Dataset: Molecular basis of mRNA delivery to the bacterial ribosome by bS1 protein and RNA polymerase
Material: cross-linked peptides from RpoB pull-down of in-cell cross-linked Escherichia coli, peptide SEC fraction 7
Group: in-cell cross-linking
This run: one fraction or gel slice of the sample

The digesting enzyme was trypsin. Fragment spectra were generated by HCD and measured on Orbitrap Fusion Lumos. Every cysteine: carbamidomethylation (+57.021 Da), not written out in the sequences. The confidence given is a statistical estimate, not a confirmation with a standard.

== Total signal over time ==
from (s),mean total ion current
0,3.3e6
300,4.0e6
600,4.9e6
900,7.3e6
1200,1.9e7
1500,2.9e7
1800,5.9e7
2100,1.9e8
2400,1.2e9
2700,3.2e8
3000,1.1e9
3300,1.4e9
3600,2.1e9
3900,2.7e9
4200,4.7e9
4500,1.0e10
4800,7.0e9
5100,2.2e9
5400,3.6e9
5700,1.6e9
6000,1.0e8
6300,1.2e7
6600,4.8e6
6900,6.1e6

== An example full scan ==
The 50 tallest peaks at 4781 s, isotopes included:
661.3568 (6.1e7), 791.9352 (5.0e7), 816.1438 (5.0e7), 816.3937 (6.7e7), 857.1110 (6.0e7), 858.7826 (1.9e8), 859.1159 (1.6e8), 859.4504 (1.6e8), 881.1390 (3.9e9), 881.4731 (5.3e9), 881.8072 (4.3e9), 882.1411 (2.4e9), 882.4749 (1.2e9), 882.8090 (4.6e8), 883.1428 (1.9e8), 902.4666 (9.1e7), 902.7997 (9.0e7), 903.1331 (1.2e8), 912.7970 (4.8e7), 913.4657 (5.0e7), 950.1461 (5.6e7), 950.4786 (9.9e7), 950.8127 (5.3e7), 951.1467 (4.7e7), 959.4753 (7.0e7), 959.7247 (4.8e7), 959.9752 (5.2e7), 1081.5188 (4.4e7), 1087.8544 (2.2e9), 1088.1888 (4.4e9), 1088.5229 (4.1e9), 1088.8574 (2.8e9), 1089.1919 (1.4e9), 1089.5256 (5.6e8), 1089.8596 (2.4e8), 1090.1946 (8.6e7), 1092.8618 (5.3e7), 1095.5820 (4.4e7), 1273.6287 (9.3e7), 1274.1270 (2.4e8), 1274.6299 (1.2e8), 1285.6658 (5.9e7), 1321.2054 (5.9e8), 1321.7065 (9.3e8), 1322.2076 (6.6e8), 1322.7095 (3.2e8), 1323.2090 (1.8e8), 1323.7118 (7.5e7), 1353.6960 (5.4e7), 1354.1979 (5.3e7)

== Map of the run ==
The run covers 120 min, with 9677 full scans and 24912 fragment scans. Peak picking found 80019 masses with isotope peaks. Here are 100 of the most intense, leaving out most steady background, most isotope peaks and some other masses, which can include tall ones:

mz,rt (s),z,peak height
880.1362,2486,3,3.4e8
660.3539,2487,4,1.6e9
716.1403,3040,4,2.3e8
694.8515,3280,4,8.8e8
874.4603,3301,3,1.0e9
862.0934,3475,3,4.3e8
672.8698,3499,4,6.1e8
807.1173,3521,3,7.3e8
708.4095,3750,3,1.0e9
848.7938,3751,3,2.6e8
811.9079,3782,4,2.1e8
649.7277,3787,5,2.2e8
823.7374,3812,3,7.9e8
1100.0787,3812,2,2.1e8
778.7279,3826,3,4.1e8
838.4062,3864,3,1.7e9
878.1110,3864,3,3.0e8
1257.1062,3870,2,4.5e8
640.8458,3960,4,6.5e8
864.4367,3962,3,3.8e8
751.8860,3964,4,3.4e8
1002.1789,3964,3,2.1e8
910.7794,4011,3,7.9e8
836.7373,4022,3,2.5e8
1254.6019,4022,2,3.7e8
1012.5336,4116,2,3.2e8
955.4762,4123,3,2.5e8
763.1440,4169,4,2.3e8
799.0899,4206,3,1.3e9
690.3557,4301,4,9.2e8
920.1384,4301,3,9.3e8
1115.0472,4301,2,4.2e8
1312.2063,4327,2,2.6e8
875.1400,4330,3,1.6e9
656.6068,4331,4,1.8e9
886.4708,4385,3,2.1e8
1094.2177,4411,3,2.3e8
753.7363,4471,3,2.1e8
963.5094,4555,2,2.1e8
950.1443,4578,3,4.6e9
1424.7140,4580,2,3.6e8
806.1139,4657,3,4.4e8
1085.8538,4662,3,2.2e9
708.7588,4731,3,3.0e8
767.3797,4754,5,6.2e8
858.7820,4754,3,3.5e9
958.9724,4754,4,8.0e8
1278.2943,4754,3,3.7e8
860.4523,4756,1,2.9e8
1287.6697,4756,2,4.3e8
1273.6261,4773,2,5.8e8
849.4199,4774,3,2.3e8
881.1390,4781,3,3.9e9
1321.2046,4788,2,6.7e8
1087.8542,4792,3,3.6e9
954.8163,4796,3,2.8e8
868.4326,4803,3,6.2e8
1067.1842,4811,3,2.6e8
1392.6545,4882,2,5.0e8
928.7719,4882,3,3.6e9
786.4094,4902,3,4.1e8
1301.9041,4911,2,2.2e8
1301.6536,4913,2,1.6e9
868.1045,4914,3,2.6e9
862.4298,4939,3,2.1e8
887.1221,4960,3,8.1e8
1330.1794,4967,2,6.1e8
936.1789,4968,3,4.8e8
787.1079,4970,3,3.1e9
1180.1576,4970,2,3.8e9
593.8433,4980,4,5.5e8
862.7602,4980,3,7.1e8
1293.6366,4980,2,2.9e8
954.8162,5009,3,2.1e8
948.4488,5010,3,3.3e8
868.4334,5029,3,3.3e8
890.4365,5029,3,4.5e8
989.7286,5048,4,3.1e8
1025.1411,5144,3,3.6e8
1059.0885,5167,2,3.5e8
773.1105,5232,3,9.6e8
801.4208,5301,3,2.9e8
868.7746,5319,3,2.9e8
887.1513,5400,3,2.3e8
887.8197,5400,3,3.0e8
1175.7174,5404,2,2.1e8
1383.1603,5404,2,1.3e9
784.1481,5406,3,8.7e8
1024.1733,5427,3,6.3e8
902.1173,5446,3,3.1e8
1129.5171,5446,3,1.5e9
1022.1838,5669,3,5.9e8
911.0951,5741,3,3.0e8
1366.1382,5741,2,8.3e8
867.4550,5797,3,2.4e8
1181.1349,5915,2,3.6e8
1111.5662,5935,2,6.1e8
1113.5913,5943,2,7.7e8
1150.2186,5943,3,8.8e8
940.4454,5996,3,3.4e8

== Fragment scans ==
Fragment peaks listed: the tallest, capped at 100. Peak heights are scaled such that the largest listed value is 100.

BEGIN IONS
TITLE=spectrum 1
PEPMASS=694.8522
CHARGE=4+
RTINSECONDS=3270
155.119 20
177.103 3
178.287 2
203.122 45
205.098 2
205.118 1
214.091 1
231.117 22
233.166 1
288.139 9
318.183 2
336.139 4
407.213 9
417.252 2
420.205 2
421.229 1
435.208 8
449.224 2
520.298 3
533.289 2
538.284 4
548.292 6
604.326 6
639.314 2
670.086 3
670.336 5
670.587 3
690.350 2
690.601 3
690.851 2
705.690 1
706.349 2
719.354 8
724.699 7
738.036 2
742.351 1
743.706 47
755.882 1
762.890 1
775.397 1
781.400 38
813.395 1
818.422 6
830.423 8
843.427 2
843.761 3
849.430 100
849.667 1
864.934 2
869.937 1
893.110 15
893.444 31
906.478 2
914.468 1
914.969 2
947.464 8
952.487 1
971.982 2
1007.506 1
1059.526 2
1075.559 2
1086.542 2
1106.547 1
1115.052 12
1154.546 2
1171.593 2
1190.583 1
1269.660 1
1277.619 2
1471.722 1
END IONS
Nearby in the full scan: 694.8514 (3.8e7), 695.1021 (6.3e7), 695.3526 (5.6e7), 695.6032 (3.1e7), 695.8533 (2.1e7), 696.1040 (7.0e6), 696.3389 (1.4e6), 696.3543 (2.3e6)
Top candidate: VMGFIGGTSDRPAPISDKEVDAIMNR
Conf.: almost certain, 99%
Source protein: Transcription termination/antitermination protein NusG (nusG, P0AFG1)
Marked peaks: y3 420.205 | y4 533.289 | y5 604.326 | y6 719.354 | y7 818.422 | y8 947.464 | y9 1075.559 | y9^2+ 538.284 | y10 1190.583 | y11 1277.619 | y11^2+ 639.314 | y16^2+ 906.478 | y18^2+ 1007.506 | y19^3+ 705.690 | y20^2+ 1086.542 | y20^3+ 724.699 | y21^2+ 1115.052 | y21^3+ 743.706 | y22^2+ 1171.593 | y22^3+ 781.400 | y23^3+ 830.423 | y24^3+ 849.430 | y25^3+ 893.110 | y25^4+ 670.086 | b2 231.117 | b3 288.139 | b4 435.208 | b5 548.292 | y21-NH3^2+ 1106.547 | a2 203.122 | a4 407.213 | a5 520.298 | p-H2O^4+ 690.350 | p-NH3^4+ 690.601 | int GF-CO 177.103 | int GF 205.098 | int GFI 318.183 | int MGF 336.139 | int MGFI 449.224 | y25^4+ M+1 670.336 | y25^4+ M+2 670.587 | p-NH3^4+ M+1 690.851 | y25^3+ M+1 893.444

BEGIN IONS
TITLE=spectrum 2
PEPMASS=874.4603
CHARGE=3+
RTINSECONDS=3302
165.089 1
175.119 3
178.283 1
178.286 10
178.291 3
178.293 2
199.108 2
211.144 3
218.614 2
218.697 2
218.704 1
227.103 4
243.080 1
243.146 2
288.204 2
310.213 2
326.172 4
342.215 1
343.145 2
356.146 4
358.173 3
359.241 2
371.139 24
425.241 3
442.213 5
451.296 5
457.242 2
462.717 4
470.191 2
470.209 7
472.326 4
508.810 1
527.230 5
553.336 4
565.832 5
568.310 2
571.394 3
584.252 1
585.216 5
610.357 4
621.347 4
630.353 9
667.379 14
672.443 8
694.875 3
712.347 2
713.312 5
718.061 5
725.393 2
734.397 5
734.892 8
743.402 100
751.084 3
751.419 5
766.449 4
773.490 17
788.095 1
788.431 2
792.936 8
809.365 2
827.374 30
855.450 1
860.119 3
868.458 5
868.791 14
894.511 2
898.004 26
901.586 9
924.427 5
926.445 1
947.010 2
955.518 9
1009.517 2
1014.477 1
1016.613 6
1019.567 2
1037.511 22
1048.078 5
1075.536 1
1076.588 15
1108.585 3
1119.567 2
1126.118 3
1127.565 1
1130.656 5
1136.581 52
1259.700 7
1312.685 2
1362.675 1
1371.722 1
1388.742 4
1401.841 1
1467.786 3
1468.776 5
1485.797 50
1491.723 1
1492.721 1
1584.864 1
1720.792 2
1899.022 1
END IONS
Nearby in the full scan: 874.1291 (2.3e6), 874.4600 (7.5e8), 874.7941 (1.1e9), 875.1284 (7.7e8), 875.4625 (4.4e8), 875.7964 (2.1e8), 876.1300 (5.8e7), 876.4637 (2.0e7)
Top candidate: (-17.03)-QMQVGGKDPLVPEENDKTTVIALR
Conf.: almost certain, 99%
Source protein: DNA-directed RNA polymerase subunit omega (rpoZ, P0A802)
Marked peaks: y1 175.119 | y2 288.204 | y3 359.241 | y4 472.326 | y5 571.394 | y6 672.443 | y7 773.490 | y8 901.586 | y8^2+ 451.296 | y9 1016.613 | y9^2+ 508.810 | y10 1130.656 | y10^2+ 565.832 | y11 1259.700 | y11^2+ 630.353 | y12 1388.742 | y12^2+ 694.875 | y13 1485.797 | y13^2+ 743.402 | y14 1584.864 | y14^2+ 792.936 | y16^2+ 898.004 | y17^2+ 955.518 | y18^2+ 1019.567 | y19^2+ 1048.078 | y20^2+ 1076.588 | y21^2+ 1126.118 | y21^3+ 751.084 | b2 243.080 | b3 371.139 | b4 470.209 | b5 527.230 | b6 584.252 | b7 712.347 | b8 827.374 | b9 924.427 | b9^2+ 462.717 | b10 1037.511 | b11 1136.581 | b13 1362.675 | b14 1491.723 | b16 1720.792 | b20^2+ 1075.536 | y3-NH3 342.215 | y11-H2O^2+ 621.347 | y12-NH3 1371.722 | y13-H2O 1467.786 | y13-NH3 1468.776 | y13-H2O^2+ 734.397 | y13-NH3^2+ 734.892 | y17-NH3^2+ 947.010 | b8-H2O 809.365 | a3 343.145 | a4 442.213 | a10 1009.517 | a11 1108.585 | p-H2O^3+ 868.458 | p-NH3^3+ 868.791 | int PE-CO 199.108 | int PL 211.144 | int PE 227.103 | int GGK 243.146 | int PLV 310.213 | int DPL 326.172 | int PEE 356.146 | int NDK 358.173 | int DPLV 425.241 | int PEEN 470.191 | int PEEND 585.216 | int PEENDK 713.312 | y21^3+ M+1 751.419 | b14 M+1 1492.721

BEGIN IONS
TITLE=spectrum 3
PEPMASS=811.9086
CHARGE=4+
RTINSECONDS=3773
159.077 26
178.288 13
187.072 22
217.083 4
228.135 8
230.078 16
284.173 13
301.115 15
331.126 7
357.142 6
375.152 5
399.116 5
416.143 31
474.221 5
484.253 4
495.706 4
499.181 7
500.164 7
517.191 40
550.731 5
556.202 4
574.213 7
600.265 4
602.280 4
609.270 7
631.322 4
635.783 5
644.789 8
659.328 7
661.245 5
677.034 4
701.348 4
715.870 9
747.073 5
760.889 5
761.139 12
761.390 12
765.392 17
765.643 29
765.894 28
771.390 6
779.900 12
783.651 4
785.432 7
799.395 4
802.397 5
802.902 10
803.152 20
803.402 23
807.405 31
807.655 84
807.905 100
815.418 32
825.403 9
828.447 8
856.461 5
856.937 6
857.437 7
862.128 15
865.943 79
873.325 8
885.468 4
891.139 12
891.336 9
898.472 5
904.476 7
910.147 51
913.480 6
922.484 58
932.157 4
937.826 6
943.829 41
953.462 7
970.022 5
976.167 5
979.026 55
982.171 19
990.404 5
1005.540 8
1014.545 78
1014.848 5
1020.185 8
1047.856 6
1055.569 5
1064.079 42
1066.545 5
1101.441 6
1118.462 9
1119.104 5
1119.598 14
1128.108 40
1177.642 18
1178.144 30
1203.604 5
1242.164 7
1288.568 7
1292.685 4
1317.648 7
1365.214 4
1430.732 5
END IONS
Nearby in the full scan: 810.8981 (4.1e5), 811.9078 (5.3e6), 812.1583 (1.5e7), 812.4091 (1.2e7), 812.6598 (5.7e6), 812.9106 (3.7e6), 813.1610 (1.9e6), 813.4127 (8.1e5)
Top candidate: DANDTGSTEVQVALLTAQINHLQGHFAEHK
Conf.: almost certain, 99%
Source protein: Small ribosomal subunit protein uS15 (rpsO, Q8X9M2)
Marked peaks: y2 284.173 | y4 484.253 | y5 631.322 | y7 825.403 | y8 953.462 | y9 1066.545 | y10 1203.604 | y11 1317.648 | y11^2+ 659.328 | y12 1430.732 | y12^2+ 715.870 | y13^2+ 779.900 | y14^2+ 815.418 | y15^2+ 865.943 | y16^2+ 922.484 | y17^2+ 979.026 | y18^2+ 1014.545 | y19^2+ 1064.079 | y20^2+ 1128.108 | y21^2+ 1177.642 | y21^3+ 785.432 | y22^2+ 1242.164 | y22^3+ 828.447 | y23^2+ 1292.685 | y23^3+ 862.128 | y24^3+ 891.139 | y25^3+ 910.147 | y26^3+ 943.829 | y27^3+ 982.171 | y28^3+ 1020.185 | y28^4+ 765.392 | b2 187.072 | b3 301.115 | b4 416.143 | b5 517.191 | b6 574.213 | b7 661.245 | b9 891.336 | b10 990.404 | b11 1118.462 | b13 1288.568 | y13-NH3^2+ 771.390 | y15-H2O^2+ 856.937 | y15-NH3^2+ 857.437 | y16-H2O^2+ 913.480 | y17-H2O^2+ 970.022 | y18-H2O^2+ 1005.540 | y19-NH3^2+ 1055.569 | y20-H2O^2+ 1119.104 | y20-NH3^2+ 1119.598 | b4-NH3 399.116 | b5-H2O 499.181 | b5-NH3 500.164 | b6-H2O 556.202 | b9-H2O 873.325 | b11-NH3 1101.441 | a2 159.077 | p-H2O^4+ 807.405 | p-NH3^4+ 807.655 | int DT 217.083 | int VQ 228.135 | int ND 230.078 | int NDT 331.126 | int GSTE 375.152 | y28^4+ M+1 765.643 | y28^4+ M+2 765.894 | p-NH3^4+ M+1 807.905 | y21^2+ M+1 1178.144

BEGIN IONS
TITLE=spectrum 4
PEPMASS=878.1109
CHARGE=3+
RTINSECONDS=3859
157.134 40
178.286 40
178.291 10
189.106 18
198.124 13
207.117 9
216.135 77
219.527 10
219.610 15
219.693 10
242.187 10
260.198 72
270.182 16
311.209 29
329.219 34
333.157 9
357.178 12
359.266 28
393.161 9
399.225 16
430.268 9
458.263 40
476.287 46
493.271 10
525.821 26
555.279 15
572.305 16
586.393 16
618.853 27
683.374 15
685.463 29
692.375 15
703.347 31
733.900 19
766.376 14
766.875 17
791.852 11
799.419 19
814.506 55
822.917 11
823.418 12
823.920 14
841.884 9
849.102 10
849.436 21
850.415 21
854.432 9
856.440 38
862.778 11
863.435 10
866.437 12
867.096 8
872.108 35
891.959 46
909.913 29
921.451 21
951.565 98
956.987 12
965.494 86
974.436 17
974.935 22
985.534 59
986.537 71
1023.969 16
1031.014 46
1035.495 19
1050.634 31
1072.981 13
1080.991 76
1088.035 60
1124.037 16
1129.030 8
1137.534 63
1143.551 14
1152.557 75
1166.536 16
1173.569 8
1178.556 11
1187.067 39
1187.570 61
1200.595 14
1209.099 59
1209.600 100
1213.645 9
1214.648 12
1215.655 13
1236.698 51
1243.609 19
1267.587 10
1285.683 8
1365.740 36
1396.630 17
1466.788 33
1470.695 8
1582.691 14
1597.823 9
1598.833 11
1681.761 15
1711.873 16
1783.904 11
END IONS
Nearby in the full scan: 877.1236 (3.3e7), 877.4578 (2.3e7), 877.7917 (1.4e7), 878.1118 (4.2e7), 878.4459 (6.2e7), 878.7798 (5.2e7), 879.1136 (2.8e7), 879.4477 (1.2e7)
Top candidate: SKLENMFANMTEGEVHEVNIVLK
Conf.: almost certain, 99%
Source protein: Translation initiation factor IF-2 (infB, P0A706)
Marked peaks: y2 260.198 | y3 359.266 | y5 586.393 | y6 685.463 | y7 814.506 | y8 951.565 | y8^2+ 476.287 | y9 1050.634 | y9^2+ 525.821 | y11 1236.698 | y11^2+ 618.853 | y12 1365.740 | y12^2+ 683.374 | y13 1466.788 | y13^2+ 733.900 | y14 1597.823 | y14^2+ 799.419 | y15 1711.873 | y15^2+ 856.440 | y16^2+ 891.959 | y17^2+ 965.494 | y18^2+ 1031.014 | y19^2+ 1088.035 | y20^2+ 1152.557 | y21^2+ 1209.099 | y22^3+ 849.102 | b2 216.135 | b3 329.219 | b4 458.263 | b5 572.305 | b6 703.347 | b7 850.415 | b8 921.451 | b9 1035.495 | b10 1166.536 | b11 1267.587 | b12 1396.630 | b14 1582.691 | b14^2+ 791.852 | b15 1681.761 | b16^2+ 909.913 | b17^2+ 974.436 | b18^2+ 1023.969 | b19^2+ 1080.991 | b20^2+ 1137.534 | b21^2+ 1187.067 | b22^2+ 1243.609 | y2-H2O 242.187 | y17-NH3^2+ 956.987 | y20-H2O^2+ 1143.551 | y21-NH3^2+ 1200.595 | b2-H2O 198.124 | b3-H2O 311.209 | b5-NH3 555.279 | b20-NH3^2+ 1129.030 | b21-NH3^2+ 1178.556 | a4 430.268 | p-H2O^3+ 872.108 | int FAN 333.157 | int LEN 357.178 | int NMF 393.161 | y22^3+ M+1 849.436 | b17^2+ M+1 974.935 | b21^2+ M+1 1187.570 | y21^2+ M+1 1209.600 | y14 M+1 1598.833

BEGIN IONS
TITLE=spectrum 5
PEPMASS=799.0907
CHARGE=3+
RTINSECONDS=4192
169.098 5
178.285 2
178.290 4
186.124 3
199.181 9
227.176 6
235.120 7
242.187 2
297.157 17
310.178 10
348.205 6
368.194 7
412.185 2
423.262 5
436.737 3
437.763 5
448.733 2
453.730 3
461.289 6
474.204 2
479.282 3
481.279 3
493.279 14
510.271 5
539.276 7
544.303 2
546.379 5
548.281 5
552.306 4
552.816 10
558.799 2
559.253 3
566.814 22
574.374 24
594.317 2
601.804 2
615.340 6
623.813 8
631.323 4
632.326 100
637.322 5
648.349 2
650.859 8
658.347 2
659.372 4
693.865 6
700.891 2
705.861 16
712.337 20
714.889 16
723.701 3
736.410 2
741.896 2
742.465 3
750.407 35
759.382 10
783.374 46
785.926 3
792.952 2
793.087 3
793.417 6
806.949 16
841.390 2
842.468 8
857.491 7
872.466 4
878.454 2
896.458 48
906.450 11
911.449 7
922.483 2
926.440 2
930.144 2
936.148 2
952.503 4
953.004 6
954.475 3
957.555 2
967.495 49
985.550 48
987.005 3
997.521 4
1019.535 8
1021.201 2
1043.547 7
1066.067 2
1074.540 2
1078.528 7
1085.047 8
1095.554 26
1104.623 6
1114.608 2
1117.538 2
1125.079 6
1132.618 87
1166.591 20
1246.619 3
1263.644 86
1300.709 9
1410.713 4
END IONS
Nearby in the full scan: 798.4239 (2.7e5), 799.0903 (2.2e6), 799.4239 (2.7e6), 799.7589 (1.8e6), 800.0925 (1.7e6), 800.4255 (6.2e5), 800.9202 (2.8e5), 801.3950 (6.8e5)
Top candidate: LLPHIPADQFPAQALACELYK
Conf.: almost certain, 99%
Source protein: Tryptophanase (tnaA, Q8XB34)
Marked peaks: y2 310.178 | y3 423.262 | y4 552.306 | y5 712.337 | y6 783.374 | y7 896.458 | y7^2+ 448.733 | y8 967.495 | y9 1095.554 | y9^2+ 548.281 | y10 1166.591 | y11 1263.644 | y11^2+ 632.326 | y12 1410.713 | y12^2+ 705.861 | y16^2+ 911.449 | y19^2+ 1085.047 | y19^3+ 723.701 | b2 227.176 | b4 461.289 | b5 574.374 | b7 742.465 | b8 857.491 | b9 985.550 | b9^2+ 493.279 | b10 1132.618 | b10^2+ 566.814 | b11^2+ 615.340 | b12 1300.709 | b12^2+ 650.859 | b13^2+ 714.889 | b14^2+ 750.407 | b15^2+ 806.949 | b16^2+ 842.468 | b17^2+ 922.483 | b18^2+ 987.005 | b19^2+ 1043.547 | b20^2+ 1125.079 | y7-H2O 878.454 | y9-NH3 1078.528 | y9-H2O^2+ 539.276 | y11-NH3 1246.619 | y11-NH3^2+ 623.813 | b10-H2O 1114.608 | b14-NH3^2+ 741.896 | a2 199.181 | a5 546.379 | a9 957.555 | a10 1104.623 | p-H2O^3+ 793.087 | p-NH3^3+ 793.417 | int PA 169.098 | int PH 235.120 | int PAQ 297.157 | int LPH 348.205 | int PAQA 368.194 | int PADQ 412.185 | int LACE 474.204 | int PAQAL 481.279 | int PADQF 559.253 | int PHIPAD 631.323

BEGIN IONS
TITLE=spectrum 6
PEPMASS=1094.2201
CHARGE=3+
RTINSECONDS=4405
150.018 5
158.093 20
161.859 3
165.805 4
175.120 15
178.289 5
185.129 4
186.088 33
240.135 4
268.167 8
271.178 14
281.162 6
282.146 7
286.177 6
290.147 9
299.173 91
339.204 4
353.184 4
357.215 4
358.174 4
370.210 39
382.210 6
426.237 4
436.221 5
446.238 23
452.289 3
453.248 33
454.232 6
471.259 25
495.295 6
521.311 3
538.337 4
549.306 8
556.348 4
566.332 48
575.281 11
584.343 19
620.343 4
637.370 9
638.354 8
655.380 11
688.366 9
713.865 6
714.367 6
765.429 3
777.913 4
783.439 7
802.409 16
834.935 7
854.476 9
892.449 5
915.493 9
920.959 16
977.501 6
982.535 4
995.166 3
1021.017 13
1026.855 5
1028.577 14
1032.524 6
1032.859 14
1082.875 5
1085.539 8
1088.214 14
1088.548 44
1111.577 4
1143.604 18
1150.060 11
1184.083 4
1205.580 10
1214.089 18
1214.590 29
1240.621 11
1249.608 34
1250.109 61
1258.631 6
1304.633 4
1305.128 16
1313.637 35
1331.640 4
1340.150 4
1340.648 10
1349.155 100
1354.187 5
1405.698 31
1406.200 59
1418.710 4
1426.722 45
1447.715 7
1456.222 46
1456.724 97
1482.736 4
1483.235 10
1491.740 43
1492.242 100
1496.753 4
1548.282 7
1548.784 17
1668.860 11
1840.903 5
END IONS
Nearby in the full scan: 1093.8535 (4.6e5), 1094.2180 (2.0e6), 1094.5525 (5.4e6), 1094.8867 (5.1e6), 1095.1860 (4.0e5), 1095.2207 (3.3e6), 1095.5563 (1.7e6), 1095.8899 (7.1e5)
Top candidate: NALATIAQAQEESLGDNKPADDLLNLEGVDR
Conf.: almost certain, 99%
Source protein: Transcription termination/antitermination protein NusA (nusA, P0AFF8)
Marked peaks: y1 175.120 | y2 290.147 | y4 446.238 | y5 575.281 | y6 688.366 | y7 802.409 | y8 915.493 | y9 1028.577 | y10 1143.604 | y11 1258.631 | y13 1426.722 | y13^2+ 713.865 | y14^2+ 777.913 | y15 1668.860 | y15^2+ 834.935 | y16^2+ 892.449 | y17 1840.903 | y17^2+ 920.959 | y18^2+ 977.501 | y19^2+ 1021.017 | y20^2+ 1085.539 | y21^2+ 1150.060 | y22^2+ 1214.089 | y23^2+ 1249.608 | y24^2+ 1313.637 | y25^2+ 1349.155 | y26^2+ 1405.698 | y27^2+ 1456.222 | y28^2+ 1491.740 | y29^2+ 1548.282 | y29^3+ 1032.524 | b2 186.088 | b3 299.173 | b4 370.210 | b5 471.259 | b6 584.343 | b7 655.380 | b8 783.439 | b9 854.476 | b10 982.535 | b11 1111.577 | b12 1240.621 | y22-NH3^2+ 1205.580 | y24-H2O^2+ 1304.633 | y24-NH3^2+ 1305.128 | y25-H2O^2+ 1340.150 | y25-NH3^2+ 1340.648 | y27-NH3^2+ 1447.715 | y28-H2O^2+ 1482.736 | y28-NH3^2+ 1483.235 | b3-H2O 281.162 | b3-NH3 282.146 | b4-NH3 353.184 | b5-H2O 453.248 | b5-NH3 454.232 | b6-H2O 566.332 | b7-H2O 637.370 | b7-NH3 638.354 | b8-H2O 765.429 | a2 158.093 | a3 271.178 | a6 556.348 | p-H2O^3+ 1088.214 | p-NH3^3+ 1088.548 | int AL 185.129 | int LAT-H2O 268.167 | int LAT 286.177 | int ALAT 357.215 | int DNK 358.174 | y13^2+ M+1 714.367 | y29^3+ M+1 1032.859 | y22^2+ M+1 1214.590 | y23^2+ M+1 1250.109 | y26^2+ M+1 1406.200 | y27^2+ M+1 1456.724 | y28^2+ M+1 1492.242 | y29^2+ M+1 1548.784

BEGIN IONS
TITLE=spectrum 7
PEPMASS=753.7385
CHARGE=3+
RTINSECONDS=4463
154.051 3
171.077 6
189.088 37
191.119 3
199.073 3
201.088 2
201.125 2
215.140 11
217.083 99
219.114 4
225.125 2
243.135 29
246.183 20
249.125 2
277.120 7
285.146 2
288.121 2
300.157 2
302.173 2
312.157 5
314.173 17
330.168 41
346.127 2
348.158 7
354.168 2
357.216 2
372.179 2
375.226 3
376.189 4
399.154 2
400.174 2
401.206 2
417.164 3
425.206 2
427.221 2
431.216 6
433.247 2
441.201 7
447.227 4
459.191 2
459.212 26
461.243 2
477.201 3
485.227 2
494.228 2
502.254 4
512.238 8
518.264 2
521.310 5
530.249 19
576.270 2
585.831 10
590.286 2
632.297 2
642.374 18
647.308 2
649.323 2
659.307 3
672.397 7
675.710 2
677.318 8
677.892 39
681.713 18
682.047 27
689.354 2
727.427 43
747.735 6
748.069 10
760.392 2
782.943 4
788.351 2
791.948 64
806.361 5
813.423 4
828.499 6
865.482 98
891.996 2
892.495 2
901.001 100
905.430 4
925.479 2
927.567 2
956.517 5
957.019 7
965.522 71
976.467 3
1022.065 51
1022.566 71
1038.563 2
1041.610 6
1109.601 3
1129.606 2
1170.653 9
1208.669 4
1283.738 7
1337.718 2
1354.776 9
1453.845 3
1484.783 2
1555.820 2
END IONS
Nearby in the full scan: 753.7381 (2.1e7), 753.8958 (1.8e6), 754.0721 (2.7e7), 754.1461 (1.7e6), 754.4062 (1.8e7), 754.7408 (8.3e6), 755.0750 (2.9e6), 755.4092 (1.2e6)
Top candidate: SELEAFEVALENVRPTVEVK
Conf.: almost certain, 99%
Source protein: Small ribosomal subunit protein uS7 (rpsG, P66607)
Marked peaks: y2 246.183 | y3 375.226 | y6 672.397 | y7 828.499 | y8 927.567 | y9 1041.610 | y9^2+ 521.310 | y10 1170.653 | y10^2+ 585.831 | y11 1283.738 | y11^2+ 642.374 | y12 1354.776 | y12^2+ 677.892 | y13 1453.845 | y13^2+ 727.427 | y14^2+ 791.948 | y15^2+ 865.482 | y16^2+ 901.001 | y17^2+ 965.522 | y18^2+ 1022.065 | y18^3+ 681.713 | b2 217.083 | b3 330.168 | b4 459.212 | b5 530.249 | b6 677.318 | b7 806.361 | b8 905.430 | b9 976.467 | y3-H2O 357.216 | y14-H2O^2+ 782.943 | y16-H2O^2+ 891.996 | y16-NH3^2+ 892.495 | y17-H2O^2+ 956.517 | y17-NH3^2+ 957.019 | b2-H2O 199.073 | b3-H2O 312.157 | b4-H2O 441.201 | b5-H2O 512.238 | b6-H2O 659.307 | b7-H2O 788.351 | a2 189.088 | a3 302.173 | a4 431.216 | a5 502.254 | a6 649.323 | p-H2O^3+ 747.735 | p-NH3^3+ 748.069 | int AF-CO 191.119 | int EA 201.088 | int TV 201.125 | int EL-CO 215.140 | int AF 219.114 | int EL-H2O 225.125 | int EL 243.135 | int FE-CO 249.125 | int FE 277.120 | int EVA 300.157 | int LEA 314.173 | int EAF 348.158 | int ELE-H2O 354.168 | int ELE 372.179 | int FEV 376.189 | int PTVE 427.221 | int AFEV 447.227 | int LEAF 461.243 | int EAFE 477.201 | y18^3+ M+1 682.047 | y18^2+ M+1 1022.566

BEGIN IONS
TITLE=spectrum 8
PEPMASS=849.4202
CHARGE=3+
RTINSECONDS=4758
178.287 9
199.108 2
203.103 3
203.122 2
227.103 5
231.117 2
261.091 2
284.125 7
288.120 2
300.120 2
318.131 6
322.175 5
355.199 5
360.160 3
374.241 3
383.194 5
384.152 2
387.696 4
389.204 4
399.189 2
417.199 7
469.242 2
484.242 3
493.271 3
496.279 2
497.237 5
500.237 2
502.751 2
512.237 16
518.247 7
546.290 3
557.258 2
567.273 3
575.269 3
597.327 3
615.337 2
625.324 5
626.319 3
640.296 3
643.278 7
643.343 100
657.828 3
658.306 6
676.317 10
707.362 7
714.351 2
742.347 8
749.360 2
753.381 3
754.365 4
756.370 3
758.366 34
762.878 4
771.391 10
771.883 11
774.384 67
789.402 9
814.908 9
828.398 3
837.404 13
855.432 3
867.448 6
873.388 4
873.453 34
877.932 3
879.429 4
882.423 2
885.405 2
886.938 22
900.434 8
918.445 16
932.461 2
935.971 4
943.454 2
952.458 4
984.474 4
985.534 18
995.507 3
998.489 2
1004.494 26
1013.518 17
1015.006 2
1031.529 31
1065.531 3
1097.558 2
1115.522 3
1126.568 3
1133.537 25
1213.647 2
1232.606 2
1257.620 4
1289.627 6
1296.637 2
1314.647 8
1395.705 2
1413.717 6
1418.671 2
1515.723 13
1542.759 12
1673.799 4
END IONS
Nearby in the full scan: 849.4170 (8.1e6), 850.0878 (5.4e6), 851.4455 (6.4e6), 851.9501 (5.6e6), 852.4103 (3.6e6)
Top candidate: TTDVTGTIELPEGVEMVMPGDNIK
Conf.: almost certain, 99%
Source protein: Elongation factor Tu (tufA, P0A6N3)
Marked peaks: y3 374.241 | y5 546.290 | y6 643.343 | y6^2+ 322.175 | y7 774.384 | y7^2+ 387.696 | y8 873.453 | y9 1004.494 | y9^2+ 502.751 | y10 1133.537 | y10^2+ 567.273 | y11 1232.606 | y12 1289.627 | y13 1418.671 | y14 1515.723 | y14^2+ 758.366 | y15^2+ 814.908 | y16^2+ 879.429 | y17^2+ 935.971 | y19^2+ 1015.006 | y20^2+ 1065.531 | b2 203.103 | b3 318.131 | b4 417.199 | b5 518.247 | b6 575.269 | b7 676.317 | b8 789.402 | b9 918.445 | b10 1031.529 | b12 1257.620 | b13 1314.647 | b14 1413.717 | b15 1542.759 | b16 1673.799 | y6-NH3 626.319 | y7-H2O 756.370 | y10-H2O 1115.522 | y14-H2O^2+ 749.360 | b3-H2O 300.120 | b4-H2O 399.189 | b5-H2O 500.237 | b6-H2O 557.258 | b7-H2O 658.306 | b8-H2O 771.391 | b9-H2O 900.434 | b10-H2O 1013.518 | b13-H2O 1296.637 | b14-H2O 1395.705 | a4 389.204 | int PE-CO 199.108 | int MV-CO 203.122 | int PE 227.103 | int MV 231.117 | int EM 261.091 | int PEG 284.125 | int VEM 360.160 | int PEGV 383.194 | int PGDN 384.152 | int PGDNI 497.237 | int PEGVE 512.237 | int PEGVEM 643.278

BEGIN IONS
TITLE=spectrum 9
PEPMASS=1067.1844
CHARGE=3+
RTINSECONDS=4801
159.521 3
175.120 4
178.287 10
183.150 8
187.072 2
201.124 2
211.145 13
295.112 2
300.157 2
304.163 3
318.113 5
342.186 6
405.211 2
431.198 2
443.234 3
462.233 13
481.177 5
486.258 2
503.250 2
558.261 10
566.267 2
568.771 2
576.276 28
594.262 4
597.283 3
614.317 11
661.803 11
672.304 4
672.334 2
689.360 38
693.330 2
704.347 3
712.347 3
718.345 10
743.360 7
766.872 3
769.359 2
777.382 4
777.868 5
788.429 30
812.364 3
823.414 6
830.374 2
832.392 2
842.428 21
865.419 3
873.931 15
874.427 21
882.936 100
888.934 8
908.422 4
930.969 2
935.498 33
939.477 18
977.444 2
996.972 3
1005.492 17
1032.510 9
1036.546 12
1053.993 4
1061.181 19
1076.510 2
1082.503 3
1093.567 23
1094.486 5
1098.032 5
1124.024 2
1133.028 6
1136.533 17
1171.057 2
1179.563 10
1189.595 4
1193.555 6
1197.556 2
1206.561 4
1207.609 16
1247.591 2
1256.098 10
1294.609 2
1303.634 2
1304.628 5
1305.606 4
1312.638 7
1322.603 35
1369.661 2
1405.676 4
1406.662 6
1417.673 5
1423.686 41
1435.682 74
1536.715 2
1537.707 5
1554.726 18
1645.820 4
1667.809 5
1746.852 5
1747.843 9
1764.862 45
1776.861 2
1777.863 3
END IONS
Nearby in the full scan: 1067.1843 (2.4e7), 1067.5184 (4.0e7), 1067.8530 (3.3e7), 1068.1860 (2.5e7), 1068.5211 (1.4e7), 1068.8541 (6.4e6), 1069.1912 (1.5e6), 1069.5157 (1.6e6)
Top candidate: DIKEQEVYMGEIPLMTDNGTFVINGTER
Conf.: almost certain, 99%
Source protein: DNA-directed RNA polymerase subunit beta (rpoB, P0A8V4)
Marked peaks: y1 175.120 | y2 304.163 | y3 405.211 | y4 462.233 | y5 576.276 | y6 689.360 | y7 788.429 | y8 935.498 | y9 1036.546 | y10 1093.567 | y11 1207.609 | y13 1423.686 | y13^2+ 712.347 | y14 1554.726 | y14^2+ 777.868 | y15 1667.809 | y16 1764.862 | y16^2+ 882.936 | y17^2+ 939.477 | y19^2+ 1032.510 | y20^2+ 1098.032 | y21^2+ 1179.563 | b4 486.258 | b5 614.317 | b6 743.360 | b7 842.428 | b8 1005.492 | b8^2+ 503.250 | b9 1136.533 | b9^2+ 568.771 | b10 1193.555 | b10^2+ 597.283 | b11 1322.603 | b11^2+ 661.803 | b12 1435.682 | b12^2+ 718.345 | b13^2+ 766.872 | b14 1645.820 | b14^2+ 823.414 | b15 1776.861 | b15^2+ 888.934 | b17^2+ 996.972 | b18^2+ 1053.993 | b19^2+ 1082.503 | b20^2+ 1133.028 | b21^2+ 1206.561 | b22^2+ 1256.098 | b23^2+ 1312.638 | b24^2+ 1369.661 | y5-H2O 558.261 | y6-NH3 672.334 | y11-H2O 1189.595 | y12-H2O 1304.628 | y12-NH3 1305.606 | y13-H2O 1405.676 | y13-NH3 1406.662 | y14-H2O 1536.715 | y14-NH3 1537.707 | y14-NH3^2+ 769.359 | y16-H2O 1746.852 | y16-NH3 1747.843 | y16-H2O^2+ 873.931 | y16-NH3^2+ 874.427 | y17-NH3^2+ 930.969 | y21-NH3^2+ 1171.057 | b12-H2O 1417.673 | b20-H2O^2+ 1124.024 | b21-H2O^2+ 1197.556 | b22-NH3^2+ 1247.591 | b23-H2O^2+ 1303.634 | a2 201.124 | a11 1294.609 | p-H2O^3+ 1061.181 | int IP-CO 183.150 | int GE 187.072 | int IP 211.145 | int YM 295.112 | int GEI 300.157 | int MGE 318.113 | int PLM 342.186 | int MGEI 431.198 | int PLMT 443.234 | int YMGE 481.177 | int PLMTDN 672.304 | b15 M+1 1777.863

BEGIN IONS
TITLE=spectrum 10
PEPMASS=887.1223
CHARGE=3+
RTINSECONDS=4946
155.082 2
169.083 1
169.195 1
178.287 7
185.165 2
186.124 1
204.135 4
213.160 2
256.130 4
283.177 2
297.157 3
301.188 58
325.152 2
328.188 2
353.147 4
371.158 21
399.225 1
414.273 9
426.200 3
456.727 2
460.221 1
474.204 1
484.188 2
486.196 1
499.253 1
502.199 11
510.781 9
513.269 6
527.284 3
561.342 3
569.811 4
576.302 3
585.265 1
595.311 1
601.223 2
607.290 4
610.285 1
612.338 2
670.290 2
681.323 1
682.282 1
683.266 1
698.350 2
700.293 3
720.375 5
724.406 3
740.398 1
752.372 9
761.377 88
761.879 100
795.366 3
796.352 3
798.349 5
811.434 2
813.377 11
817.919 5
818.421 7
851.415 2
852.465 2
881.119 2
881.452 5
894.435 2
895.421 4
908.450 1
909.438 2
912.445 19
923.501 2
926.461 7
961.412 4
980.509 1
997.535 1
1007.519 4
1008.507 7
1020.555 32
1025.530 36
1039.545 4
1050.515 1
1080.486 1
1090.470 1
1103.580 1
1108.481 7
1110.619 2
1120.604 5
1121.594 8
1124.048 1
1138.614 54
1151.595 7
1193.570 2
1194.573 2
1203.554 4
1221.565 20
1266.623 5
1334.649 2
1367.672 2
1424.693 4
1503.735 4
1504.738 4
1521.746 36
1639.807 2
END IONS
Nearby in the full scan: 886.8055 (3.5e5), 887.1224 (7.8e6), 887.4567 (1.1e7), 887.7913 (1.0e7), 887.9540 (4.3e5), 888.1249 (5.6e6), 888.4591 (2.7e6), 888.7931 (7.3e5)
Top candidate: IVDAQGNDVLIPGTDMPAQYFLPGK
Conf.: almost certain, 99%
Source protein: DNA-directed RNA polymerase subunit beta' (rpoC, P0A8T8)
Marked peaks: y2 204.135 | y3 301.188 | y4 414.273 | y5 561.342 | y6 724.406 | y7 852.465 | y8 923.501 | y9 1020.555 | y9^2+ 510.781 | y10 1151.595 | y10^2+ 576.302 | y11 1266.623 | y12 1367.672 | y13 1424.693 | y14 1521.746 | y14^2+ 761.377 | y15^2+ 817.919 | b2 213.160 | b3 328.188 | b4 399.225 | b5 527.284 | b7 698.350 | b8 813.377 | b9 912.445 | b10 1025.530 | b11 1138.614 | b16 1639.807 | y2-H2O 186.124 | y3-H2O 283.177 | y14-H2O 1503.735 | y14-H2O^2+ 752.372 | b7-NH3 681.323 | b8-H2O 795.366 | b8-NH3 796.352 | b9-H2O 894.435 | b9-NH3 895.421 | b10-H2O 1007.519 | b10-NH3 1008.507 | b11-H2O 1120.604 | b11-NH3 1121.594 | a2 185.165 | a10 997.535 | a11 1110.619 | p-H2O^3+ 881.119 | p-NH3^3+ 881.452 | int PG 155.082 | int PGT 256.130 | int PAQ 297.157 | int PGTD 371.158 | int PAQY 460.221 | int PGTDM 502.199 | int PAQYF 607.290 | int PAQYFL 720.375 | y14^2+ M+1 761.879 | y15^2+ M+1 818.421 | y14-H2O M+1 1504.738

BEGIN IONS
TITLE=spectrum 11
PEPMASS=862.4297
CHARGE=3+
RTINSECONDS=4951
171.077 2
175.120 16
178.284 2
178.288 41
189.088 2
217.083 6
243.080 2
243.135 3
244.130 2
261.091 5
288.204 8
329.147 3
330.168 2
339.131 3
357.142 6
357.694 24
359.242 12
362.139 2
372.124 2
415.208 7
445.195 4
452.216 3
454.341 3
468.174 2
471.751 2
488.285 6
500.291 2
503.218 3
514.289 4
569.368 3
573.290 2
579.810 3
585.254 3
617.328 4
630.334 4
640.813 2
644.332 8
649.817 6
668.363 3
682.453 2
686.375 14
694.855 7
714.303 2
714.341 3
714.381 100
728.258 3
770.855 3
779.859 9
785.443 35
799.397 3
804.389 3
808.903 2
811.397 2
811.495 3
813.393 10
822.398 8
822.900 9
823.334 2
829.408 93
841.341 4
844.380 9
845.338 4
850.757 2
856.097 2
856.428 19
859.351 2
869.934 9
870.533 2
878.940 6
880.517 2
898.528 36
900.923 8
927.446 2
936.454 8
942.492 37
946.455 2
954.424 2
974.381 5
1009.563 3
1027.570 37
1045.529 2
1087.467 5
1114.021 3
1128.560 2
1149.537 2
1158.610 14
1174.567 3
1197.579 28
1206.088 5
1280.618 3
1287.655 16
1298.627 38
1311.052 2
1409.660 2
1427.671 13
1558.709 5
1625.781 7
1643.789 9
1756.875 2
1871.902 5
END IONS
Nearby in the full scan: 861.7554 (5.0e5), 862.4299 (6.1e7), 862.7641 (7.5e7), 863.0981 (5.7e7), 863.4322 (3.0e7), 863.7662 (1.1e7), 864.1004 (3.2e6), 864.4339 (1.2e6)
Top candidate: TDLDKLVIEMETN(-17.03)GTIDPEEAIR
Conf.: more likely than not, 70%
Source protein: DNA-directed RNA polymerase subunit alpha (rpoA, P0A7Z6), if the peptide is right
Marked peaks: y1 175.120 | y2 288.204 | y3 359.242 | y4 488.285 | y5 617.328 | y6 714.381 | y6^2+ 357.694 | y7 829.408 | y7^2+ 415.208 | y8 942.492 | y8^2+ 471.751 | y11 1197.579 | y12 1298.627 | y12^2+ 649.817 | y13 1427.671 | y13^2+ 714.341 | y14 1558.709 | y14^2+ 779.859 | y15^2+ 844.380 | y16^2+ 900.923 | y20^2+ 1128.560 | b2 217.083 | b3 330.168 | b4 445.195 | b5 573.290 | b6 686.375 | b7 785.443 | b8 898.528 | b9 1027.570 | b9^2+ 514.289 | b10 1158.610 | b10^2+ 579.810 | b11 1287.655 | b11^2+ 644.332 | b12^2+ 694.855 | b15 1643.789 | b15^2+ 822.398 | b16 1756.875 | b16^2+ 878.940 | b17 1871.902 | b17^2+ 936.454 | b20^2+ 1114.021 | b21^2+ 1149.537 | b22^2+ 1206.088 | y7-H2O 811.397 | y12-H2O 1280.618 | y12-H2O^2+ 640.813 | y13-H2O 1409.660 | y14-H2O^2+ 770.855 | b6-H2O 668.363 | b8-H2O 880.517 | b9-H2O 1009.563 | b15-H2O 1625.781 | b15-H2O^2+ 813.393 | b16-H2O^2+ 869.934 | b17-H2O^2+ 927.446 | a2 189.088 | a8 870.533 | p-H2O^3+ 856.428 | int EM-H2O 243.080 | int IE 243.135 | int DK 244.130 | int EM 261.091 | int TN(-17.03)GT 357.142 | int MET 362.139 | int KLVI 454.341 | int IEME 503.218 | b15^2+ M+1 822.900

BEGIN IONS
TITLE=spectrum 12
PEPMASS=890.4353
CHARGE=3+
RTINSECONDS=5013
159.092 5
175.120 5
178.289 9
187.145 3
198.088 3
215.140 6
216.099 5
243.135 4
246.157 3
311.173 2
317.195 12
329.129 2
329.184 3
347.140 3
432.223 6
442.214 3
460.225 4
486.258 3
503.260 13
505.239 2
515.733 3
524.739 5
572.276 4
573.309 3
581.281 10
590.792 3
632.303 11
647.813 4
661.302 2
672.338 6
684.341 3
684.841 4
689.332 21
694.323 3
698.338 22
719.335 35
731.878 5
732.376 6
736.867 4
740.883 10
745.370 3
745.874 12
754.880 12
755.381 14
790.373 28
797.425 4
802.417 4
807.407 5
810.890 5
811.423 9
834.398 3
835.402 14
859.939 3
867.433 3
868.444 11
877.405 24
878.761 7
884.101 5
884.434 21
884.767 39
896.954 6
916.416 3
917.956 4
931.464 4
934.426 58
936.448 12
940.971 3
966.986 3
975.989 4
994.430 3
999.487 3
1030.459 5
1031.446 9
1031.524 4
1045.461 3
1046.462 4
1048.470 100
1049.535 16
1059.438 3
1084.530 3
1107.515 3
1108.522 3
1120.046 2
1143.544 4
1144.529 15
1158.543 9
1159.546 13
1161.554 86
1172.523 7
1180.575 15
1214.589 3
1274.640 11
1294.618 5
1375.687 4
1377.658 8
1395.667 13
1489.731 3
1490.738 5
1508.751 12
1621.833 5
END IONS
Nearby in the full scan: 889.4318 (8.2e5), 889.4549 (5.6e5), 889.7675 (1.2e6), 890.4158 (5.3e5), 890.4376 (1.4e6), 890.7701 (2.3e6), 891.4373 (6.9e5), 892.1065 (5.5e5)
Top candidate: IEKDWYTLMNTIINGSASEADAAR
Conf.: almost certain, 99%
Source protein: Stringent starvation protein A (sspA, P0ACA5)
Marked peaks: y1 175.120 | y2 246.157 | y3 317.195 | y4 432.223 | y5 503.260 | y6 632.303 | y7 719.335 | y8 790.373 | y9 877.405 | y10 934.426 | y11 1048.470 | y11^2+ 524.739 | y12 1161.554 | y12^2+ 581.281 | y13 1274.640 | y14 1375.687 | y15 1489.731 | y15^2+ 745.370 | y16^2+ 810.890 | y17^2+ 867.433 | y18^2+ 917.956 | y19^2+ 999.487 | b2 243.135 | b4 486.258 | b5 672.338 | b6 835.402 | b7 936.448 | b8 1049.535 | b9 1180.575 | b9^2+ 590.792 | b10 1294.618 | b10^2+ 647.813 | b11 1395.667 | b11^2+ 698.338 | b12 1508.751 | b12^2+ 754.880 | b13 1621.833 | b13^2+ 811.423 | b14^2+ 868.444 | b15^2+ 896.954 | b17^2+ 975.989 | y10-H2O 916.416 | y11-H2O 1030.459 | y11-NH3 1031.446 | y11-H2O^2+ 515.733 | y12-H2O 1143.544 | y12-NH3 1144.529 | y12-H2O^2+ 572.276 | b8-H2O 1031.524 | b11-H2O 1377.658 | b11-H2O^2+ 689.332 | b12-H2O 1490.738 | b12-H2O^2+ 745.874 | b13-H2O^2+ 802.417 | b14-NH3^2+ 859.939 | b16-H2O^2+ 931.464 | b17-H2O^2+ 966.986 | a2 215.140 | a6 807.407 | p-H2O^3+ 884.434 | p-NH3^3+ 884.767 | int NT-H2O 198.088 | int NT 216.099 | int NTI-H2O 311.173 | int MNT-H2O 329.129 | int NTI 329.184 | int MNT 347.140 | int TLMN 460.225 | Imm-W 159.092 | b12^2+ M+1 755.381
Probably co-isolated: AAAWFAEEDTGAQVLLCSEIGSEGR (3+), giving y5 505.239 | y8 834.398 | y9 994.430 | y10 1107.515

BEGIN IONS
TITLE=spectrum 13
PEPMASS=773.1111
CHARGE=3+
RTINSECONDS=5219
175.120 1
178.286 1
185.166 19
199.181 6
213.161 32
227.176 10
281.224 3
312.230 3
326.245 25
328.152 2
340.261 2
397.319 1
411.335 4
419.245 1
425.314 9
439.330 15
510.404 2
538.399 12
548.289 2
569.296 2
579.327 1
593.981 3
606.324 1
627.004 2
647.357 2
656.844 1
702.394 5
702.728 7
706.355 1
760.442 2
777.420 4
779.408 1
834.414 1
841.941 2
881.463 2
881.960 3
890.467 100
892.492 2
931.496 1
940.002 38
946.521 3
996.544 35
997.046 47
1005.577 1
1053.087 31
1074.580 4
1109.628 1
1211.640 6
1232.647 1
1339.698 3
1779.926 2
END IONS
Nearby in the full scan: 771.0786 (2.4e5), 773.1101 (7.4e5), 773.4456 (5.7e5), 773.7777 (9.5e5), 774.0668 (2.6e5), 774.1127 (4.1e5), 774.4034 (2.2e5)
Top candidate: VLIIVPETLQHQWLVEMLR
Conf.: almost certain, 99%
Source protein: RNA polymerase-associated protein RapA (rapA, P60241)
Marked peaks: y1 175.120 | y3 419.245 | y4 548.289 | y5 647.357 | y6 760.442 | y7 946.521 | y8 1074.580 | y9 1211.640 | y9^2+ 606.324 | y10 1339.698 | y12^2+ 777.420 | y13^2+ 841.941 | y14 1779.926 | y14^2+ 890.467 | y15^2+ 940.002 | y16^2+ 996.544 | y17^2+ 1053.087 | y17^3+ 702.394 | y18^2+ 1109.628 | b2 213.161 | b3 326.245 | b4 439.330 | b5 538.399 | y14-H2O^2+ 881.463 | y14-NH3^2+ 881.960 | y15-NH3^2+ 931.496 | a2 185.166 | a4 411.335 | a5 510.404 | int LI-CO 199.181 | int LI 227.176 | int PET 328.152 | int LII 340.261 | int PETLQ 569.296 | int PETLQH 706.355 | y17^3+ M+1 702.728 | y16^2+ M+1 997.046

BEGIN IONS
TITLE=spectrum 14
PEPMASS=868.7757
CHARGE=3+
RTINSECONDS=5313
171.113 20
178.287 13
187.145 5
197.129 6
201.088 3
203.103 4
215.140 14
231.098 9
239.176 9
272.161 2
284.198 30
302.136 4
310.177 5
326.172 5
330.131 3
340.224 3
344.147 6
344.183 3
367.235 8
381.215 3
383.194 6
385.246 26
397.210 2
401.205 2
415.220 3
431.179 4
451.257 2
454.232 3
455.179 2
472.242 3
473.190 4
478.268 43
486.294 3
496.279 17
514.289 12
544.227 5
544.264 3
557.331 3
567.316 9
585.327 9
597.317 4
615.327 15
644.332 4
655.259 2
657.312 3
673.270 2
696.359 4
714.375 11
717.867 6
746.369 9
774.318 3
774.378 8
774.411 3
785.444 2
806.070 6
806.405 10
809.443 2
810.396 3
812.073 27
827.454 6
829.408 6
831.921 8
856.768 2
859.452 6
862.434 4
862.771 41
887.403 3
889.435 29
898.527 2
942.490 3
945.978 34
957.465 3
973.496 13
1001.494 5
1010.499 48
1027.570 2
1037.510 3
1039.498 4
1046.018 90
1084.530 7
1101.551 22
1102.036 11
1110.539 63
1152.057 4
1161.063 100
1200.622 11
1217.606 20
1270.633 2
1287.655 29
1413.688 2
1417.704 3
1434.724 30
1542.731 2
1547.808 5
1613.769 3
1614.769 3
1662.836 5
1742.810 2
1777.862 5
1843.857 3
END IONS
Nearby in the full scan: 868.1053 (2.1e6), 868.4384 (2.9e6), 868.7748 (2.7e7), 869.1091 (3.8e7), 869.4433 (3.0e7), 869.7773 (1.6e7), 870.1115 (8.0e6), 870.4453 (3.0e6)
Top candidate: GLLTEAELDDIFSVQNLMHPAYK
Conf.: almost certain, 99%
Source protein: Aspartate ammonia-lyase (aspA, Q8XDS0)
Marked peaks: y2 310.177 | y3 381.215 | y4 478.268 | y5 615.327 | y6 746.369 | y7 859.452 | y8 973.496 | y9 1101.551 | y10 1200.622 | y11 1287.655 | y11^2+ 644.332 | y12 1434.724 | y12^2+ 717.867 | y13 1547.808 | y13^2+ 774.411 | y14 1662.836 | y14^2+ 831.921 | y15 1777.862 | y15^2+ 889.435 | y16^2+ 945.978 | y17^2+ 1010.499 | y18^2+ 1046.018 | y19^2+ 1110.539 | y20^2+ 1161.063 | y20^3+ 774.378 | y21^2+ 1217.606 | y21^3+ 812.073 | b2 171.113 | b3 284.198 | b4 385.246 | b5 514.289 | b6 585.327 | b7 714.375 | b8 827.454 | y9-NH3 1084.530 | y11-NH3 1270.633 | y12-NH3 1417.704 | y17-H2O^2+ 1001.494 | y18-NH3^2+ 1037.510 | y19-NH3^2+ 1102.036 | y20-H2O^2+ 1152.057 | b4-H2O 367.235 | b5-H2O 496.279 | b6-H2O 567.316 | b7-H2O 696.359 | b8-H2O 809.443 | b10-H2O 1039.498 | a5 486.294 | a6 557.331 | p-H2O^3+ 862.771 | int LT-CO 187.145 | int LT-H2O 197.129 | int EA 201.088 | int TE-CO 203.103 | int LT 215.140 | int TE 231.098 | int TEA 302.136 | int LTE-H2O 326.172 | int EAE 330.131 | int LDD 344.147 | int LTE 344.183 | int LTEA 415.220 | int TEAE 431.179 | int ELDD 473.190
Probably co-isolated: TDLDKLVIEMETNGTIDPEEAIR (3+), giving b7 785.444 | y7 829.408 | b8 898.527 | y8 942.490 | b9 1027.570

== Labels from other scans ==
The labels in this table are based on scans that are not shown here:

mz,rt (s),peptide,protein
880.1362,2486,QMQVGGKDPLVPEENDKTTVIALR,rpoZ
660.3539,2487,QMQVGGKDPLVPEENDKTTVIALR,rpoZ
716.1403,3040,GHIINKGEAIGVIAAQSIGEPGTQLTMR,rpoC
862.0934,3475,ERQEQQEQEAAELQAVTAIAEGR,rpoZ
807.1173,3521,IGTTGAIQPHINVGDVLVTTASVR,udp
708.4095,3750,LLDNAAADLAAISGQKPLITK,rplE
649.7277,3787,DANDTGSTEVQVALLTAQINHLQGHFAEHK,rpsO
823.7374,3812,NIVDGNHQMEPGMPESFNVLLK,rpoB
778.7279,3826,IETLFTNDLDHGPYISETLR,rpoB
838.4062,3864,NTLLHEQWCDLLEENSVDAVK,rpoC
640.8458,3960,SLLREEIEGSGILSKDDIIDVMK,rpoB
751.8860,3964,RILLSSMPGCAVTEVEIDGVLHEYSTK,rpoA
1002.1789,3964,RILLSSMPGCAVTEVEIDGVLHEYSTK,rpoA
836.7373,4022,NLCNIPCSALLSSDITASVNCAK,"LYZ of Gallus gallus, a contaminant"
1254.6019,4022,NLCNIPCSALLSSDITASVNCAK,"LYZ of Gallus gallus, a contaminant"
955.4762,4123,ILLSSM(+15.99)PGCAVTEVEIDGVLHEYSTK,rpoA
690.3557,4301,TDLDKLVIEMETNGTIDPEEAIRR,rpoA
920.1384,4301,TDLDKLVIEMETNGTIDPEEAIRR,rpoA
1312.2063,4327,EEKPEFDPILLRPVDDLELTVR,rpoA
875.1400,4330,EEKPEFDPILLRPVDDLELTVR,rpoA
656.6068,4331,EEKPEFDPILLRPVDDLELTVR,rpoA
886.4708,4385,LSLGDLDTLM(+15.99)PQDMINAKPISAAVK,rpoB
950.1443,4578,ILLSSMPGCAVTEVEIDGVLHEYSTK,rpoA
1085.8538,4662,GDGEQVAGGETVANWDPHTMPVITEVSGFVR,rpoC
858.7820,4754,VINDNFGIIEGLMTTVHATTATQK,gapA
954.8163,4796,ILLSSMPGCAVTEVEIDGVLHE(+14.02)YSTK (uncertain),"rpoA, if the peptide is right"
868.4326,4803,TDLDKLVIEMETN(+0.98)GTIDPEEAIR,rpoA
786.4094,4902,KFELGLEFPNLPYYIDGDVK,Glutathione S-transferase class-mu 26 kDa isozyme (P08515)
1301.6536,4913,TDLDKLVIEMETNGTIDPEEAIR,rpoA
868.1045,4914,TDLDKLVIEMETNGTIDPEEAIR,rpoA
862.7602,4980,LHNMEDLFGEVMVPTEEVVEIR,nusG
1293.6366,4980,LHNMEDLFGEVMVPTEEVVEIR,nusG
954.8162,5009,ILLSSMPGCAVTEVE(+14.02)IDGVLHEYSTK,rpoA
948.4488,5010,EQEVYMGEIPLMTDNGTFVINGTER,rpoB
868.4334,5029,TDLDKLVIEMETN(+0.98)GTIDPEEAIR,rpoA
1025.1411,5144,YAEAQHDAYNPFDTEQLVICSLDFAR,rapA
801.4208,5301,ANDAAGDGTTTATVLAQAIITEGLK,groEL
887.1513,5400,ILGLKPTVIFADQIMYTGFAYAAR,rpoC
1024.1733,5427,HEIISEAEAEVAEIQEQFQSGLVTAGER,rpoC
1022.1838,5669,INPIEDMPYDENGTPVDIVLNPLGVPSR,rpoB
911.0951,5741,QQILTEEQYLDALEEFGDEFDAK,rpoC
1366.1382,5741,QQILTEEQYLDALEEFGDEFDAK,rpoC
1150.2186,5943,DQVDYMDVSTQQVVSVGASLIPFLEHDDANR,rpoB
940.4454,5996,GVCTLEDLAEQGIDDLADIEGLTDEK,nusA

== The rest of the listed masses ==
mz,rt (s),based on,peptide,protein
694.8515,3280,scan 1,VMGFIGGTSDRPAPISDKEVDAIMNR,nusG
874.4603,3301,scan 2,(-17.03)-QMQVGGKDPLVPEENDKTTVIALR,rpoZ
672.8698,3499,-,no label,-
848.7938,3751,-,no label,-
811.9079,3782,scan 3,DANDTGSTEVQVALLTAQINHLQGHFAEHK,rpsO
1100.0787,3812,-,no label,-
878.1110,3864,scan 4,SKLENMFANMTEGEVHEVNIVLK,infB
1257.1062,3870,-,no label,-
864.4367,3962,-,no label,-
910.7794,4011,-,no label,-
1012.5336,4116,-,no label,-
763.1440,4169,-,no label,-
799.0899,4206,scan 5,LLPHIPADQFPAQALACELYK,tnaA
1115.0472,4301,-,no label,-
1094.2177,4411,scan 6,NALATIAQAQEESLGDNKPADDLLNLEGVDR,nusA
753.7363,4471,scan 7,SELEAFEVALENVRPTVEVK,rpsG
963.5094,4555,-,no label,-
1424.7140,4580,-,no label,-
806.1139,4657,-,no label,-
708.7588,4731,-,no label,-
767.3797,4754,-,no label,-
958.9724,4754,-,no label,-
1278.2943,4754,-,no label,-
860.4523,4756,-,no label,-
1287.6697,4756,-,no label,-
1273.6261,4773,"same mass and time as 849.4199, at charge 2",TTDVTGTIELPEGVEMVMPGDNIK,tufA
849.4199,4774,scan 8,TTDVTGTIELPEGVEMVMPGDNIK,tufA
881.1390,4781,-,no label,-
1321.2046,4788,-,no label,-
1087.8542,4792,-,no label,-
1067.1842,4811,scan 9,DIKEQEVYMGEIPLMTDNGTFVINGTER,rpoB
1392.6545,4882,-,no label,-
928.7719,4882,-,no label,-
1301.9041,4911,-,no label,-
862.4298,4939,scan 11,TDLDKLVIEMETN(-17.03)GTIDPEEAIR (uncertain),"rpoA, if the peptide is right"
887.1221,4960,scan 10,IVDAQGNDVLIPGTDMPAQYFLPGK,rpoC
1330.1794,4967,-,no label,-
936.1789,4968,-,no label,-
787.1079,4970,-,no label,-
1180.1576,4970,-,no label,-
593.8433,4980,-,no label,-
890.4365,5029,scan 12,IEKDWYTLMNTIINGSASEADAAR,sspA
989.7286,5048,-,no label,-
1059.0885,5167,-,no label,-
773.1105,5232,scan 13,VLIIVPETLQHQWLVEMLR,rapA
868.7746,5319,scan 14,GLLTEAELDDIFSVQNLMHPAYK,aspA
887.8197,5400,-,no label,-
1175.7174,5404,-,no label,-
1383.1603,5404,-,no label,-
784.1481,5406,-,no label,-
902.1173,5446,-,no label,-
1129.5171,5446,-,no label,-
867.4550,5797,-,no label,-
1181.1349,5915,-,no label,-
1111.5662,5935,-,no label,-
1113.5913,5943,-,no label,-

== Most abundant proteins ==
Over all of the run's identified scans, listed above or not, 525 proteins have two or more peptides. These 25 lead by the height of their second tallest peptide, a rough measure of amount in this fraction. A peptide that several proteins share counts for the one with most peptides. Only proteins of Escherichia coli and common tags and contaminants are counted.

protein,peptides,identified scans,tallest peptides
"DNA-directed RNA polymerase subunit alpha (rpoA, P0A7Z6)",22,346,4.6e9 2.6e9 1.8e9
"DNA-directed RNA polymerase subunit beta' (rpoC, P0A8T8)",60,423,2.2e9 1.7e9 8.1e8
"DNA-directed RNA polymerase subunit beta (rpoB, P0A8V4)",70,541,1.6e9 1.2e9 8.8e8
"Transcription termination/antitermination protein NusG (nusG, P0AFG1)",7,69,8.8e8 7.1e8 2.6e7
"DNA-directed RNA polymerase subunit omega (rpoZ, P0A802)",5,106,1.6e9 4.3e8 1.3e7
"RNA polymerase-associated protein RapA (rapA, P60241)",21,102,9.6e8 3.6e8 1.6e8
"Elongation factor Tu (tufA, P0A6N3)",14,106,2.5e9 2.3e8 2.9e7
"Transcription termination/antitermination protein NusA (nusA, P0AFF8)",14,40,3.4e8 2.3e8 1.1e8
"Translation initiation factor IF-2 (infB, P0A706)",17,83,3.0e8 1.9e8 1.1e8
"Glyceraldehyde-3-phosphate dehydrogenase A (gapA, P0A9B4)",9,84,3.5e9 1.7e8 3.2e7
"Small ribosomal subunit protein bS1 (rpsA, P0AG69)",11,67,1.7e8 1.6e8 1.3e8
"Chaperonin GroEL (groEL, P0A6F7)",16,84,2.9e8 1.3e8 1.1e8
"Small ribosomal subunit protein uS15 (rpsO, Q8X9M2)",13,48,2.2e8 1.1e8 9.0e6
"Small ribosomal subunit protein uS7 (rpsG, P66607)",3,18,2.1e8 1.0e8 0
"Fructose-bisphosphate aldolase class 2 (fbaA, P0AB72)",11,25,1.2e8 9.8e7 1.1e6
"Tryptophanase (tnaA, Q8XB34)",14,49,1.3e9 9.5e7 2.8e7
"Formate acetyltransferase 1 (pflB, P09373)",17,109,1.0e8 8.9e7 6.3e7
"Chaperone protein DnaK (dnaK, P0A6Z0)",20,67,7.9e7 7.5e7 6.4e7
"3-oxoacyl-[acyl-carrier-protein] synthase 1 (fabB, P0A953)",9,57,1.3e8 7.4e7 5.4e7
"Phosphoglycerate kinase (pgk, Q8XD03)",11,33,1.1e8 7.1e7 5.2e7
"Acetate kinase (ackA, P0A6A5)",13,54,8.7e7 6.9e7 6.1e7
"Malate dehydrogenase (mdh, P61891)",11,20,1.1e8 6.6e7 4.9e7
"Phosphoenolpyruvate-protein phosphotransferase (ptsI, P08839)",12,34,6.5e7 6.1e7 2.9e7
"Chaperone protein ClpB (clpB, P63285)",12,22,6.0e7 5.4e7 2.9e7
"Hydrogenase-2 large chain (hybC, P0ACE1)",8,16,5.8e7 5.1e7 1.9e7